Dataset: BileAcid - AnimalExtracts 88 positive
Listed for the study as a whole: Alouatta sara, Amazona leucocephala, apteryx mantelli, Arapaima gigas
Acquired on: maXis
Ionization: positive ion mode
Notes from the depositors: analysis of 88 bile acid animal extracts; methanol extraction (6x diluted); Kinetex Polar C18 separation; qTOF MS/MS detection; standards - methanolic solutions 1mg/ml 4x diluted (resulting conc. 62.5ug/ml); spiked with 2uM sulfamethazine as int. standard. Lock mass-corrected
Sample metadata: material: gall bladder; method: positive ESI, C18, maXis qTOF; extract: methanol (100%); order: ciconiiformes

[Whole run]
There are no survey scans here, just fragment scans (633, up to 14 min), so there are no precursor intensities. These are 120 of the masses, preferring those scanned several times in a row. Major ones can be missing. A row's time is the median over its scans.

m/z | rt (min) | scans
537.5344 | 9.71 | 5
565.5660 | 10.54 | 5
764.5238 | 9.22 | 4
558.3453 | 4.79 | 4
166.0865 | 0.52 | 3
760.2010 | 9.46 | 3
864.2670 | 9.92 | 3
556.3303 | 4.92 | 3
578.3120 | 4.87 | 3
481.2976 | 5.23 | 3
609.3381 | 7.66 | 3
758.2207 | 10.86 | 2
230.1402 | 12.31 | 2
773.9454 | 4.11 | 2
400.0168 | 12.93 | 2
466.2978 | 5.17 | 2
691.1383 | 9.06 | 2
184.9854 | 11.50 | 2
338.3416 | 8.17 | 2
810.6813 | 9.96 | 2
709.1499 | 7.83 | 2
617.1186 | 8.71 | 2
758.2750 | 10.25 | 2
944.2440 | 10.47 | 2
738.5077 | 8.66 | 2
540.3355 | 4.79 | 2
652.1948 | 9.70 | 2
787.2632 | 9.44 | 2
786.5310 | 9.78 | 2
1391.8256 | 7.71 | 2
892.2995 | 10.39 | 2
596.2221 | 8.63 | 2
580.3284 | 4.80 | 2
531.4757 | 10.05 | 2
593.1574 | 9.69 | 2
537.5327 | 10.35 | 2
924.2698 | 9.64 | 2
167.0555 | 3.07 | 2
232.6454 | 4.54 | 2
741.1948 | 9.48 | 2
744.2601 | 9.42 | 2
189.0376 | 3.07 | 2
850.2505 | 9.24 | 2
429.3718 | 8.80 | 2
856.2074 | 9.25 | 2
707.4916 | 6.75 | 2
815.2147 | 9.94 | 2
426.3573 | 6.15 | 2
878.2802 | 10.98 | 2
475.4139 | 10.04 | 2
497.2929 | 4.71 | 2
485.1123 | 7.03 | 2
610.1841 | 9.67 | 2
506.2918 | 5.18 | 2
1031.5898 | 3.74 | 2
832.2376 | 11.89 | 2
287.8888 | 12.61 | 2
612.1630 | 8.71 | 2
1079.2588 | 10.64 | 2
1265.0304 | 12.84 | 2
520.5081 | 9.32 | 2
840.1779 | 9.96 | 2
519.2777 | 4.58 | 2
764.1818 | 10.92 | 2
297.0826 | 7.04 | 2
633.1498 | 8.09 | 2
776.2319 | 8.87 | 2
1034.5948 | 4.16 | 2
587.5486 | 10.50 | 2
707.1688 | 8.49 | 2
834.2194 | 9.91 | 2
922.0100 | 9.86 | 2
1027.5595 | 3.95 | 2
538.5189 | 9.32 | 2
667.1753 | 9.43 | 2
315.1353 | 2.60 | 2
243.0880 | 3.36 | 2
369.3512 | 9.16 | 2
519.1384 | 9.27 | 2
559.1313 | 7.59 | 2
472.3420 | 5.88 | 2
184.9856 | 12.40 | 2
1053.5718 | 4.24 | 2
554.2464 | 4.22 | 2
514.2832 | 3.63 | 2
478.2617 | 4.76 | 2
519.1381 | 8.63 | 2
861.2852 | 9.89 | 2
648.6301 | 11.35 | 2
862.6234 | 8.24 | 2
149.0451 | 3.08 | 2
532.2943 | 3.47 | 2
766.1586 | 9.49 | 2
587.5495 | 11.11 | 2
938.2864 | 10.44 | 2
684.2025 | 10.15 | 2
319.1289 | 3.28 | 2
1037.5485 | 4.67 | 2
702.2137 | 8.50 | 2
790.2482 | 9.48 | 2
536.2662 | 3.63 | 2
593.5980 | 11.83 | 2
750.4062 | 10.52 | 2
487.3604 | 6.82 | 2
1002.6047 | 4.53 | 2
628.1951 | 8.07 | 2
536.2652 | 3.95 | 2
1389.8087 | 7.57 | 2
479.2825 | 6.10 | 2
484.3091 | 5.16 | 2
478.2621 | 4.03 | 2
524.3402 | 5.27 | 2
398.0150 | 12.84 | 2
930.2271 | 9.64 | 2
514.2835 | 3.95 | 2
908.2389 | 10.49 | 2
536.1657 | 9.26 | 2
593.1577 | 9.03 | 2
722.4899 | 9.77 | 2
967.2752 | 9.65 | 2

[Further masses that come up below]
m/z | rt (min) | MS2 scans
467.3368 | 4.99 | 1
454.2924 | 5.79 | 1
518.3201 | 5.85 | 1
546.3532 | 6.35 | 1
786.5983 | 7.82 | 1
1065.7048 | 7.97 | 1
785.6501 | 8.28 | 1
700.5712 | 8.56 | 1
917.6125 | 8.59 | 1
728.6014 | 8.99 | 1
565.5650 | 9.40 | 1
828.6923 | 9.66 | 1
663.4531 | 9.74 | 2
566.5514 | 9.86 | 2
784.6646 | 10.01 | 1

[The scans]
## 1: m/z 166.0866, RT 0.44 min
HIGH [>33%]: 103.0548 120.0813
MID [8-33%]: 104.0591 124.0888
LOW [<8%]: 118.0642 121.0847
Tentatively Phenylalanine, NC(Cc1ccccc1)C(=O)O (C9H11NO2, [M+H]+). Confidence 0.65.
Possible structures for C9H11NO2 [M+H]+ (probability): 65% Phenylalanine, NC(Cc1ccccc1)C(=O)O | 35% other
Peaks: 120.0813 = C8H10N+ loss of CH2O2 | 118.0642 = C8H8N+ loss of CH4O2 | 103.0548 = C8H7+ loss of CH5NO2

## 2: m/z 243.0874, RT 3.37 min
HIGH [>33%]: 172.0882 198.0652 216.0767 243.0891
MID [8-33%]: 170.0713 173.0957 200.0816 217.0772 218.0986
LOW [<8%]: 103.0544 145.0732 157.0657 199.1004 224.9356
[M+H]+, C12H10N4O2, Cc1cc2nc3[nH]c(=O)[nH]c(=O)c3nc2cc1C, lumichrome [level 2]. Compound class: Organoheterocyclic compounds > Pteridines and derivatives.
Peaks: 243.0891 = precursor | 216.0767 = C11H10N3O2+ loss of HCN | 200.0816 = C11H10N3O+ loss of HNCO | 198.0652 = C11H8N3O+ loss of CH3NO | 170.0713 = C10H8N3+ loss of C2H3NO2 | 103.0544 = C8H7+

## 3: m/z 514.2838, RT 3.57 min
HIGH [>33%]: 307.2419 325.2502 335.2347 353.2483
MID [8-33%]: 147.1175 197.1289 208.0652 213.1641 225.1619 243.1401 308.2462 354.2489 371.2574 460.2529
[M+H]+ of C26H43NO7S; a weak lead is CC(CCC(=O)NCCS(=O)(=O)O)C1CCC2C3C(O)CC4CC(O)CCC4(C)C3CC(=O)C12C or something close to it.

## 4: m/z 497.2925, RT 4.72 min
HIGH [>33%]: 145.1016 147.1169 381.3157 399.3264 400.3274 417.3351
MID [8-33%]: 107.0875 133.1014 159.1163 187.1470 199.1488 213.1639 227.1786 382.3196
[M+H-2H2O]+ of CARP toxin (C27H48O8S); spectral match. CC(CCCC(CO)COS(=O)(=O)O)C1CCC2C3C(O)CC4CC(O)CCC4(C)C3CC(O)C12C Could also be CC(CCCC(C)(O)COS(=O)(=O)O)C1CCC2C3C(O)CC4CC(O)CCC4(C)C3CC(O)C12C.
Peaks: 417.3351 = C27H45O3+ loss of SO3 | 399.3264 = C27H43O2+ loss of H2O4S | 227.1786 = C17H23+ | 213.1639 = C16H21+ | 199.1488 = C15H19+ | 159.1163 = C12H15+ | 147.1169 = C11H15+ | 145.1016 = C11H13+ | 133.1014 = C10H13+

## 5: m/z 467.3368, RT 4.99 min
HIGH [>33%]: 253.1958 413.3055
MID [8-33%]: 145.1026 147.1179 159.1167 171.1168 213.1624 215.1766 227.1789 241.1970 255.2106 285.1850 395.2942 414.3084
Neutral formula C27H46O6 ([M+H]+); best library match Varanic acid, SMILES C(CC(O)C(C)C(=O)O)C(C)C1CCC2C3C(O)CC4CC(O)CCC4(C)C3CC(O)C12C. Stereochemistry is not determined. Class: Steroids and steroid derivatives.
Peaks: 413.3055 = C27H41O3+ loss of 3 H2O | 395.2942 = C27H39O2+ | 255.2106 = C19H27+ | 253.1958 = C19H25+ | 227.1789 = C17H23+ | 171.1168 = C13H15+ | 159.1167 = C12H15+

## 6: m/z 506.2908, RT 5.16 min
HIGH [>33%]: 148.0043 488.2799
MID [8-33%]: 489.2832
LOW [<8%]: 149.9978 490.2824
Putatively Taurolithocholic acid (C26H45NO5S, [M+Na]+): CC(CCC(=O)NCCS(=O)(=O)O)C1CCC2C3CCC4CC(O)CCC4(C)C3CCC12C Alternative with the same formula: CC(CCC(=O)NCCS(=O)(=O)O)C1CCC2C3CCC4CCCCC4(C)C3CC(O)C12C.
Peaks: 488.2799 = C26H43NNaO4S+ loss of H2O | 148.0043 = C2H7NNaO3S+

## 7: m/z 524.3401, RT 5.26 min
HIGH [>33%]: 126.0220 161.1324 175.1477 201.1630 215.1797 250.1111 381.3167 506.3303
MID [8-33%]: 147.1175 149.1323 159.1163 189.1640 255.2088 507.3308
[M+H-H2O]+ of C29H51NO6S; a weak lead is 3alpha,7alpha-dihydroxy-5beta-cholestan-26-oyl taurine, CC(CCCC(C)C1CCC2C3C(O)CC4CC(O)CCC4(C)C3CCC12C)C(=O)NCCS(=O)(=O)O or something close to it. Confidence 0.51. Likely class: Steroids and steroid derivatives.
Possible structures for C29H51NO6S [M+H-H2O]+ (probability): 41% 3alpha,7alpha-dihydroxy-5beta-cholestan-26-oyl taurine, CC(CCCC(C)C1CCC2C3C(O)CC4CC(O)CCC4(C)C3CCC12C)C(=O)NCCS(=O)(=O)O | 59% other
Peaks: 506.3303 = C29H48NO4S+ loss of H2O | 250.1111 = C10H20NO4S+ | 215.1797 = C16H23+ | 201.1630 = C15H21+ | 189.1640 = C14H21+ | 175.1477 = C13H19+ | 161.1324 = C12H17+ | 159.1163 = C12H15+ | 149.1323 = C11H17+ | 147.1175 = C11H15+ | 126.0220 = C2H8NO3S+

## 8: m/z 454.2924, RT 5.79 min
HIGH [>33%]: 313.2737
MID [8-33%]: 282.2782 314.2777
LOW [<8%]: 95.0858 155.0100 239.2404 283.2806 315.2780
Lipid: LPE 16:0 (C21H44NO7P, [M+H]+).
Peaks: 313.2737 = C19H37O3+ | 282.2782 = C18H36NO+ | 155.0100 = C3H8O5P+ | 95.0858 = C7H11+

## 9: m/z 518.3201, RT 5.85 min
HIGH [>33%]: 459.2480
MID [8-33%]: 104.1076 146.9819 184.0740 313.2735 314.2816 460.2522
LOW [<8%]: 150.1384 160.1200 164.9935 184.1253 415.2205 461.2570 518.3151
[M+Na]+ of LPC 16:0, C24H50NO7P. Confidence 0.96.
Peaks: 459.2480 = C21H41NaO7P+ loss of C3H9N | 415.2205 = C19H37NaO6P+ | 313.2735 = C19H37O3+ | 146.9819 = C2H5NaO4P+ | 104.1076 = C5H14NO+

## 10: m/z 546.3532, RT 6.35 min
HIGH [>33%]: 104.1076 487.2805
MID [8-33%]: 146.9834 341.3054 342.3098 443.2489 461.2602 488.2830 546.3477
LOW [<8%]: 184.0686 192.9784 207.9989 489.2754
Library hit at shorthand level: LPC 18:0 | C26H54NO7P | [M+Na]+. Class: lysophosphatidylcholine.
Peaks: 546.3477 = precursor | 487.2805 = C23H45NaO7P+ loss of C3H9N | 341.3054 = C21H41O3+ | 146.9834 = C4H4O4P+ | 104.1076 = C5H14NO+

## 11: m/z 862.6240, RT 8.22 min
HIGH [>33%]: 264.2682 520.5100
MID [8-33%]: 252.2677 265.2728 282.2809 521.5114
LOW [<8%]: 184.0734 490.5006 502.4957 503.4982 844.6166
[M+H]+ of Hex2Cer 18:1;O2/16:0, C46H87NO13; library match, given at the level the spectrum supports. Class: dihexosylceramide.
Peaks: 844.6166 = C46H86NO12+ loss of H2O | 520.5100 = C34H66NO2+ | 264.2682 = C18H34N+ | 252.2677 = C17H34N+

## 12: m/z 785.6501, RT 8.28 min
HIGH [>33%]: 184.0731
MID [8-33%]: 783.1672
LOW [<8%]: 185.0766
SM 40:2;O2, C45H89N2O6P, [M+H]+; sphingomyelin by its class-specific fragments.
Peaks: 184.0731 = C5H15NO4P+

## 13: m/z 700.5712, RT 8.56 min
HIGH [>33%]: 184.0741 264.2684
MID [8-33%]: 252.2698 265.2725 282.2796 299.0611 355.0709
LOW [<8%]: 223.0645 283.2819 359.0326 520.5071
The fragments point to hexosylceramide: HexCer 18:1;O2/16:0, C40H77NO8, [M+H]+.
Peaks: 520.5071 = C34H66NO2+ | 282.2796 = C18H36NO+ | 264.2684 = C18H34N+

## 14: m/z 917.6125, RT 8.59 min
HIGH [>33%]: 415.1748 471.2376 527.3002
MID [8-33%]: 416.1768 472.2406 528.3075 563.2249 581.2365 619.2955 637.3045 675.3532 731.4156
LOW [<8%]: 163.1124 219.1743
Tentatively CC(C)(C)c1cc(CCC(=O)OCC(CO)(COC(=O)CCc2cc(C(C)(C)C)c(O)c(C(C)(C)C)c2)COC(=O)CCc2cc(C(C)(C)C)c(O)c(C(C)(C)C)c2)cc(C(C)(C)C)c1O (C56H84O10, [M+H]+). This scan alone may not settle the call. Confidence 0.68.
Possible structures for C56H84O10 [M+H]+ (probability): 68% CC(C)(C)c1cc(CCC(=O)OCC(CO)(COC(=O)CCc2cc(C(C)(C)C)c(O)c(C(C)(C)C)c2)COC(=O)CCc2cc(C(C)(C)C)c(O)c(C(C)(C)C)c2)cc(C(C)(C)C)c1O | 32% other
Peaks: 731.4156 = C44H59O9+ | 675.3532 = C40H51O9+ | 581.2365 = C32H37O10+ | 528.3075 = C31H44O7+• | 527.3002 = C31H43O7+ | 471.2376 = C27H35O7+ | 415.1748 = C23H27O7+ | 219.1743 = C15H23O+ | 163.1124 = C11H15O+

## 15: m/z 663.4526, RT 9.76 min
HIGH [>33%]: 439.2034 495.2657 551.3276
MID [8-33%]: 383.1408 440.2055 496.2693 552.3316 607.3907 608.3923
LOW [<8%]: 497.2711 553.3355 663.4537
Level 2: Tris(2,4-di-tert-butylphenyl)phosphate | C42H63O4P | [M+H]+ | CC(C)(C)c1ccc(OP(=O)(Oc2ccc(C(C)(C)C)cc2C(C)(C)C)Oc2ccc(C(C)(C)C)cc2C(C)(C)C)c(C(C)(C)C)c1.
Peaks: 663.4537 = precursor | 607.3907 = C38H56O4P+ loss of C4H8 | 551.3276 = C34H48O4P+ | 495.2657 = C30H40O4P+ | 439.2034 = C26H32O4P+ | 383.1408 = C22H24O4P+

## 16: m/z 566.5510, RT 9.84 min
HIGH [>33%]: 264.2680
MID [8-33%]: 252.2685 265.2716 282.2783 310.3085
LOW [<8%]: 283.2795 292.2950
ceramide; Cer 18:1;O2/18:0; C36H71NO3; [M+H]+.
Peaks: 282.2783 = C18H36NO+ | 264.2680 = C18H34N+ | 252.2685 = C17H34N+

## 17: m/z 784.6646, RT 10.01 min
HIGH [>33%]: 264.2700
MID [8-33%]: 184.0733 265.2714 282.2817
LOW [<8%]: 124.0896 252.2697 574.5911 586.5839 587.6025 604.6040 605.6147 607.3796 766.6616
Fragments are those of a hexosylceramide. Mass fits HexCer 18:1;O2/22:0, C46H89NO8, as [M+H]+.
Peaks: 604.6040 = C40H78NO2+ | 574.5911 = C39H76NO+

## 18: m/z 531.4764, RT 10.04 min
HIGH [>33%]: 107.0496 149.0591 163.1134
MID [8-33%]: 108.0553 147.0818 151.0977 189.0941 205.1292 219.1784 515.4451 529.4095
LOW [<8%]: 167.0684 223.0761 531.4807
[M+H]+ of C35H62O3; probably Irganox 1076, CCCCCCCCCCCCCCCCCCOC(=O)CCc1cc(C(C)(C)C)c(O)c(C(C)(C)C)c1 or a near isomer. Confidence 0.74. Likely class: Fatty Acyls.
Possible structures for C35H62O3 [M+H]+ (probability): 28% Irganox 1076, CCCCCCCCCCCCCCCCCCOC(=O)CCc1cc(C(C)(C)C)c(O)c(C(C)(C)C)c1 | 9% docosyl 3-(3-tert-butyl-4-hydroxyphenyl)propanoate, CCCCCCCCCCCCCCCCCCCCCCOC(=O)CCc1ccc(O)c(C(C)(C)C)c1 | 7% octadecyl 3-(2,3-ditert-butyl-4-hydroxyphenyl)propanoate, CCCCCCCCCCCCCCCCCCOC(=O)CCc1ccc(O)c(C(C)(C)C)c1C(C)(C)C | 5% hexacosyl 3-(4-hydroxyphenyl)propanoate, CCCCCCCCCCCCCCCCCCCCCCCCCCOC(=O)CCc1ccc(O)cc1 | 5% octadecyl 3-(2,6-ditert-butyl-4-hydroxyphenyl)propanoate, CCCCCCCCCCCCCCCCCCOC(=O)CCc1c(C(C)(C)C)cc(O)cc1C(C)(C)C | 46% other
Peaks: 531.4807 = precursor | 515.4451 = C34H59O3+ loss of CH4 | 149.0591 = C9H9O2+ | 107.0496 = C7H7O+

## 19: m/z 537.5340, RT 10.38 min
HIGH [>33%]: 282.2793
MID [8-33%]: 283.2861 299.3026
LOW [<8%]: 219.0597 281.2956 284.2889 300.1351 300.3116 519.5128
[M+H]+ of C34H68N2O2; a weak lead is N-[2-(hexadecanoylamino)ethyl]hexadecanamide, CCCCCCCCCCCCCCCC(=O)NCCNC(=O)CCCCCCCCCCCCCCC or something close to it. Confidence 0.51. Likely class: Fatty Acyls.
Possible structures for C34H68N2O2 [M+H]+ (probability): 39% N-[2-(hexadecanoylamino)ethyl]hexadecanamide, CCCCCCCCCCCCCCCC(=O)NCCNC(=O)CCCCCCCCCCCCCCC | 61% other
Peaks: 282.2793 = C18H36NO+ | 281.2956 = C18H37N2+

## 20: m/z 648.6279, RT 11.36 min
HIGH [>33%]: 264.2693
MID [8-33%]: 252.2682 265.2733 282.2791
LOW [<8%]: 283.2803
Fragments are those of a ceramide. Mass fits Cer 18:1;O2/24:1, C42H81NO3, as [M+H]+. Double-bond positions are not determined.
Peaks: 282.2791 = C18H36NO+ | 264.2693 = C18H34N+ | 252.2682 = C17H34N+

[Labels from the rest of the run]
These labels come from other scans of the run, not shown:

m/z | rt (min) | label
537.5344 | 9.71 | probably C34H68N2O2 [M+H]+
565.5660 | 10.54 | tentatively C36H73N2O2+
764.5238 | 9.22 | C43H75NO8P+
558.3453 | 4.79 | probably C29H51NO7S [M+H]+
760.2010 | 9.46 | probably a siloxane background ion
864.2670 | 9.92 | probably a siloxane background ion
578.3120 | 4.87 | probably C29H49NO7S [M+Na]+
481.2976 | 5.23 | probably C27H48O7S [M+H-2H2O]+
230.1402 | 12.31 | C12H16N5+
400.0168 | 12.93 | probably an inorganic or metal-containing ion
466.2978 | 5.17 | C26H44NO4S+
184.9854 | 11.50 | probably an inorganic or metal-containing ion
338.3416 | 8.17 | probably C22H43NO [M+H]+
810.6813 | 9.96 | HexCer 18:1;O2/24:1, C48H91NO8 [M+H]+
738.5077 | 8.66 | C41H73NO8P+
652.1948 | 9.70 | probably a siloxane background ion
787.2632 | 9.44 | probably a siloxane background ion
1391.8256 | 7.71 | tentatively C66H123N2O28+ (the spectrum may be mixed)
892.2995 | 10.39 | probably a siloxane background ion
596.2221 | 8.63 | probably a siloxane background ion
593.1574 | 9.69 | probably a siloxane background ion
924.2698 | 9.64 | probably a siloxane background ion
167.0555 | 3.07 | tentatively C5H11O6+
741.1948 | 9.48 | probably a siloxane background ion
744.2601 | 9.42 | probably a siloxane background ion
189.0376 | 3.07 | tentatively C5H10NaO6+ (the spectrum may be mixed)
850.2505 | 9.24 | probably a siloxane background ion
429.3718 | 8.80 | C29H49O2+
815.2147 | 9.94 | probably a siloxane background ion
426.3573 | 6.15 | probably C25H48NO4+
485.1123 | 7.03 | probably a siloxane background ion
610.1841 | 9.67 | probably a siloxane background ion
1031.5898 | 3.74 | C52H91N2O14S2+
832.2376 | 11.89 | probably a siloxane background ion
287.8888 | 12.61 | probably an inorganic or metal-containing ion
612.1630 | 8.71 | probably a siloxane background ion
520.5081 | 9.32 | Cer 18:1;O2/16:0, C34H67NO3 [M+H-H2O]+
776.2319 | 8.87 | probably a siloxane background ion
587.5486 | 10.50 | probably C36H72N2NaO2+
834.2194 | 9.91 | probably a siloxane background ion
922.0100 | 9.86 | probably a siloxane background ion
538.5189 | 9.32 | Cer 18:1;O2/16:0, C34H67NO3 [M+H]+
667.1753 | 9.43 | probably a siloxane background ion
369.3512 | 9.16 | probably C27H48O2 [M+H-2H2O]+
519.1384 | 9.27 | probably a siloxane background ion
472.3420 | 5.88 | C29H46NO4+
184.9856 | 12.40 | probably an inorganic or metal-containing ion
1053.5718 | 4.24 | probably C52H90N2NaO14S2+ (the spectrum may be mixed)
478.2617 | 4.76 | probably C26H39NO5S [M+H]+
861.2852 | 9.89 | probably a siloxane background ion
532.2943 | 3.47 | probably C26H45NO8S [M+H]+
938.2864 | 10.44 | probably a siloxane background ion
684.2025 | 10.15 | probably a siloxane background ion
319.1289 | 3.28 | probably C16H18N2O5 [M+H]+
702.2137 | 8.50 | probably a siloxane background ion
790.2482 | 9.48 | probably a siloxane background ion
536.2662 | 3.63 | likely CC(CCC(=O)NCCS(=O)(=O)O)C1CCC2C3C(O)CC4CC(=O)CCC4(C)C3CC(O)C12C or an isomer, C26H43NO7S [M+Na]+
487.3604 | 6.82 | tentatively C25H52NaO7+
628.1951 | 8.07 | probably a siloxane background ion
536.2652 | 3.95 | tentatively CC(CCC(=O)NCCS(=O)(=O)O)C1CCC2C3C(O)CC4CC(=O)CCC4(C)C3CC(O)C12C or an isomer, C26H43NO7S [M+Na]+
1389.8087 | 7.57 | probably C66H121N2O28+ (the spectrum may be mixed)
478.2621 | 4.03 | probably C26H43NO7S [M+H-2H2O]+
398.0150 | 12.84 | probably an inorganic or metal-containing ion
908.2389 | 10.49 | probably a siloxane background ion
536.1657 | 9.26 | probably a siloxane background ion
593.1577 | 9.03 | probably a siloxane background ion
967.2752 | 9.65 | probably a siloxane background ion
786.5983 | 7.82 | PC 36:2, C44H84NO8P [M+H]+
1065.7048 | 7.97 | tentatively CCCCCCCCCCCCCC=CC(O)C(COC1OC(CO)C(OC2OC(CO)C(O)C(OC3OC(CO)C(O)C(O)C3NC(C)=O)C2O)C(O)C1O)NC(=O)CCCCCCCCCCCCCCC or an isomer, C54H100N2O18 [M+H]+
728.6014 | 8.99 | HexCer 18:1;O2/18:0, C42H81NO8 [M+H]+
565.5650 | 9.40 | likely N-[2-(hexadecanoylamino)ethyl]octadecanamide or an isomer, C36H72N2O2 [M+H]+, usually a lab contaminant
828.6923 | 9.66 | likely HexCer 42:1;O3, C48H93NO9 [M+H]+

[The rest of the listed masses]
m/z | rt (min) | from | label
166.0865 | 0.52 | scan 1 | tentatively Phenylalanine, C9H11NO2 [M+H]+
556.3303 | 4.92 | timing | probably [M+H]+ of the molecule that gives 578.3120 (C29H49NO7S)
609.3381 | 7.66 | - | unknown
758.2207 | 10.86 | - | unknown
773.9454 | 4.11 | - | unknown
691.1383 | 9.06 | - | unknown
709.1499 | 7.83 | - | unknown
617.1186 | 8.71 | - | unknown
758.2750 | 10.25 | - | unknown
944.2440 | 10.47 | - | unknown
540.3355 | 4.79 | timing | probably [M+H-H2O]+ of the molecule that gives 558.3453 (C29H51NO7S)
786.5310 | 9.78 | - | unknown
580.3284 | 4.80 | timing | probably [M+Na]+ of the molecule that gives 558.3453 (C29H51NO7S)
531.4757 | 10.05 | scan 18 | likely Irganox 1076 or an isomer, C35H62O3 [M+H]+, usually a lab contaminant
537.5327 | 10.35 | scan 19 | tentatively N-[2-(hexadecanoylamino)ethyl]hexadecanamide or an isomer, C34H68N2O2 [M+H]+, usually a lab contaminant
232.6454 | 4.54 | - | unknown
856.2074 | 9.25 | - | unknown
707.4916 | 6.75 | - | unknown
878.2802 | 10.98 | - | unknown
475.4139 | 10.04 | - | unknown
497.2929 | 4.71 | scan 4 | putatively CARP toxin or an isomer, C27H48O8S [M+H-2H2O]+
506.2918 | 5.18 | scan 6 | putatively Taurolithocholic acid or an isomer, C26H45NO5S [M+Na]+
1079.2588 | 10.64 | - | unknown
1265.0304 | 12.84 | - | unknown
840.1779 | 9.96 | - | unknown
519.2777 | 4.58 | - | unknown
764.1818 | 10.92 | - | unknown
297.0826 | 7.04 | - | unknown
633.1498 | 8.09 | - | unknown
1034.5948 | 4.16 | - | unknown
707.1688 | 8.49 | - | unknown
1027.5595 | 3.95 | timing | probably [2M+H]+ of the molecule that gives 536.2652 (C26H43NO7S)
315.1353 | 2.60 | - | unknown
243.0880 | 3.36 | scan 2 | putatively lumichrome, C12H10N4O2 [M+H]+
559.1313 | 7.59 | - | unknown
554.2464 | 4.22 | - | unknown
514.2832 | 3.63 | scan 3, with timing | tentatively CC(CCC(=O)NCCS(=O)(=O)O)C1CCC2C3C(O)CC4CC(O)CCC4(C)C3CC(=O)C12C or an isomer, C26H43NO7S [M+H]+, though it may just be [M+H]+ of the molecule that gives 536.2662 (C26H43NO7S)
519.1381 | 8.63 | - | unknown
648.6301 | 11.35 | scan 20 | Cer 18:1;O2/24:1, C42H81NO3 [M+H]+
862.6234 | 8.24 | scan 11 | putatively Hex2Cer 18:1;O2/16:0, C46H87NO13 [M+H]+
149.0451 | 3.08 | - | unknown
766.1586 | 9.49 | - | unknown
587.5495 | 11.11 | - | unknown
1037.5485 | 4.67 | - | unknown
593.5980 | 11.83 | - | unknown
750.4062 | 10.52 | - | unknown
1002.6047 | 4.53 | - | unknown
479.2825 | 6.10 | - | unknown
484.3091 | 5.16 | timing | probably [M+H]+ of the molecule that gives 506.2918 (putatively Taurolithocholic acid or an isomer)
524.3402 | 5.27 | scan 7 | tentatively 3alpha,7alpha-dihydroxy-5beta-cholestan-26-oyl taurine or an isomer, C29H51NO6S [M+H-H2O]+
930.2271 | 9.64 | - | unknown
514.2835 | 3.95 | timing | probably [M+H]+ of the molecule that gives 536.2652 (C26H43NO7S)
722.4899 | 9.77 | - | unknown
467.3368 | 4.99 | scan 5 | putatively Varanic acid, C27H46O6 [M+H]+
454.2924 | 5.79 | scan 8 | LPE 16:0, C21H44NO7P [M+H]+
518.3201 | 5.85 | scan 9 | LPC 16:0, C24H50NO7P [M+Na]+
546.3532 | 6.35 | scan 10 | putatively LPC 18:0, C26H54NO7P [M+Na]+
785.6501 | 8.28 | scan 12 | SM 40:2;O2, C45H89N2O6P [M+H]+
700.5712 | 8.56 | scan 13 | HexCer 18:1;O2/16:0, C40H77NO8 [M+H]+
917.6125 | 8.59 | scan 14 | tentatively CC(C)(C)c1cc(CCC(=O)OCC(CO)(COC(=O)CCc2cc(C(C)(C)C)c(O)c(C(C)(C)C)c2)COC(=O)CCc2cc(C(C)(C)C)c(O)c(C(C)(C)C)c2)cc(C(C)(C)C)c1O, C56H84O10 [M+H]+, usually a lab contaminant
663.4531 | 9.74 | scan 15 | putatively Tris(2,4-di-tert-butylphenyl)phosphate, C42H63O4P [M+H]+, usually a lab contaminant
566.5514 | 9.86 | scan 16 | Cer 18:1;O2/18:0, C36H71NO3 [M+H]+
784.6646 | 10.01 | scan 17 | HexCer 18:1;O2/22:0, C46H89NO8 [M+H]+

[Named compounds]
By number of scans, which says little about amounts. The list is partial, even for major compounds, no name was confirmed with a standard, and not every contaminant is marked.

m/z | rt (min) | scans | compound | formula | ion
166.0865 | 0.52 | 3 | tentatively Phenylalanine | C9H11NO2 | [M+H]+
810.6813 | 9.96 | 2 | HexCer 18:1;O2/24:1 | C48H91NO8 | [M+H]+
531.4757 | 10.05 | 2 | likely Irganox 1076 or an isomer, usually a lab contaminant | C35H62O3 | [M+H]+
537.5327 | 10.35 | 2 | tentatively N-[2-(hexadecanoylamino)ethyl]hexadecanamide or an isomer, usually a lab contaminant | C34H68N2O2 | [M+H]+
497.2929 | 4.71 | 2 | putatively CARP toxin or an isomer | C27H48O8S | [M+H-2H2O]+
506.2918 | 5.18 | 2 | putatively Taurolithocholic acid or an isomer | C26H45NO5S | [M+Na]+
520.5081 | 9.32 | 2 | Cer 18:1;O2/16:0 | C34H67NO3 | [M+H-H2O]+
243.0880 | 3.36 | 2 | putatively lumichrome | C12H10N4O2 | [M+H]+
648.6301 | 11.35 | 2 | Cer 18:1;O2/24:1 | C42H81NO3 | [M+H]+
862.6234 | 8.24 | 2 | putatively Hex2Cer 18:1;O2/16:0 | C46H87NO13 | [M+H]+
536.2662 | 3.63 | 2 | likely CC(CCC(=O)NCCS(=O)(=O)O)C1CCC2C3C(O)CC4CC(=O)CCC4(C)C3CC(O)C12C or an isomer | C26H43NO7S | [M+Na]+
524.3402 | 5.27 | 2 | tentatively 3alpha,7alpha-dihydroxy-5beta-cholestan-26-oyl taurine or an isomer | C29H51NO6S | [M+H-H2O]+
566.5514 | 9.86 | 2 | Cer 18:1;O2/18:0 | C36H71NO3 | [M+H]+
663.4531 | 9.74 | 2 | putatively Tris(2,4-di-tert-butylphenyl)phosphate, usually a lab contaminant | C42H63O4P | [M+H]+
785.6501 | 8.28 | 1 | SM 40:2;O2 | C45H89N2O6P | [M+H]+
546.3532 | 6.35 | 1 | putatively LPC 18:0 | C26H54NO7P | [M+Na]+
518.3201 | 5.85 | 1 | LPC 16:0 | C24H50NO7P | [M+Na]+
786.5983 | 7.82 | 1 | PC 36:2 | C44H84NO8P | [M+H]+
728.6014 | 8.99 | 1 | HexCer 18:1;O2/18:0 | C42H81NO8 | [M+H]+
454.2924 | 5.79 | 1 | LPE 16:0 | C21H44NO7P | [M+H]+
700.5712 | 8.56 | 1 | HexCer 18:1;O2/16:0 | C40H77NO8 | [M+H]+
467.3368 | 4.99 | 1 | putatively Varanic acid | C27H46O6 | [M+H]+
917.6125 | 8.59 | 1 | tentatively CC(C)(C)c1cc(CCC(=O)OCC(CO)(COC(=O)CCc2cc(C(C)(C)C)c(O)c(C(C)(C)C)c2)COC(=O)CCc2cc(C(C)(C)C)c(O)c(C(C)(C)C)c2)cc(C(C)(C)C)c1O, usually a lab contaminant | C56H84O10 | [M+H]+
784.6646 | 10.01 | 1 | HexCer 18:1;O2/22:0 | C46H89NO8 | [M+H]+
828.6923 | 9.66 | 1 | likely HexCer 42:1;O3 | C48H93NO9 | [M+H]+
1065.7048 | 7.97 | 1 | tentatively CCCCCCCCCCCCCC=CC(O)C(COC1OC(CO)C(OC2OC(CO)C(O)C(OC3OC(CO)C(O)C(O)C3NC(C)=O)C2O)C(O)C1O)NC(=O)CCCCCCCCCCCCCCC or an isomer | C54H100N2O18 | [M+H]+
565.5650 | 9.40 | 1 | likely N-[2-(hexadecanoylamino)ethyl]octadecanamide or an isomer, usually a lab contaminant | C36H72N2O2 | [M+H]+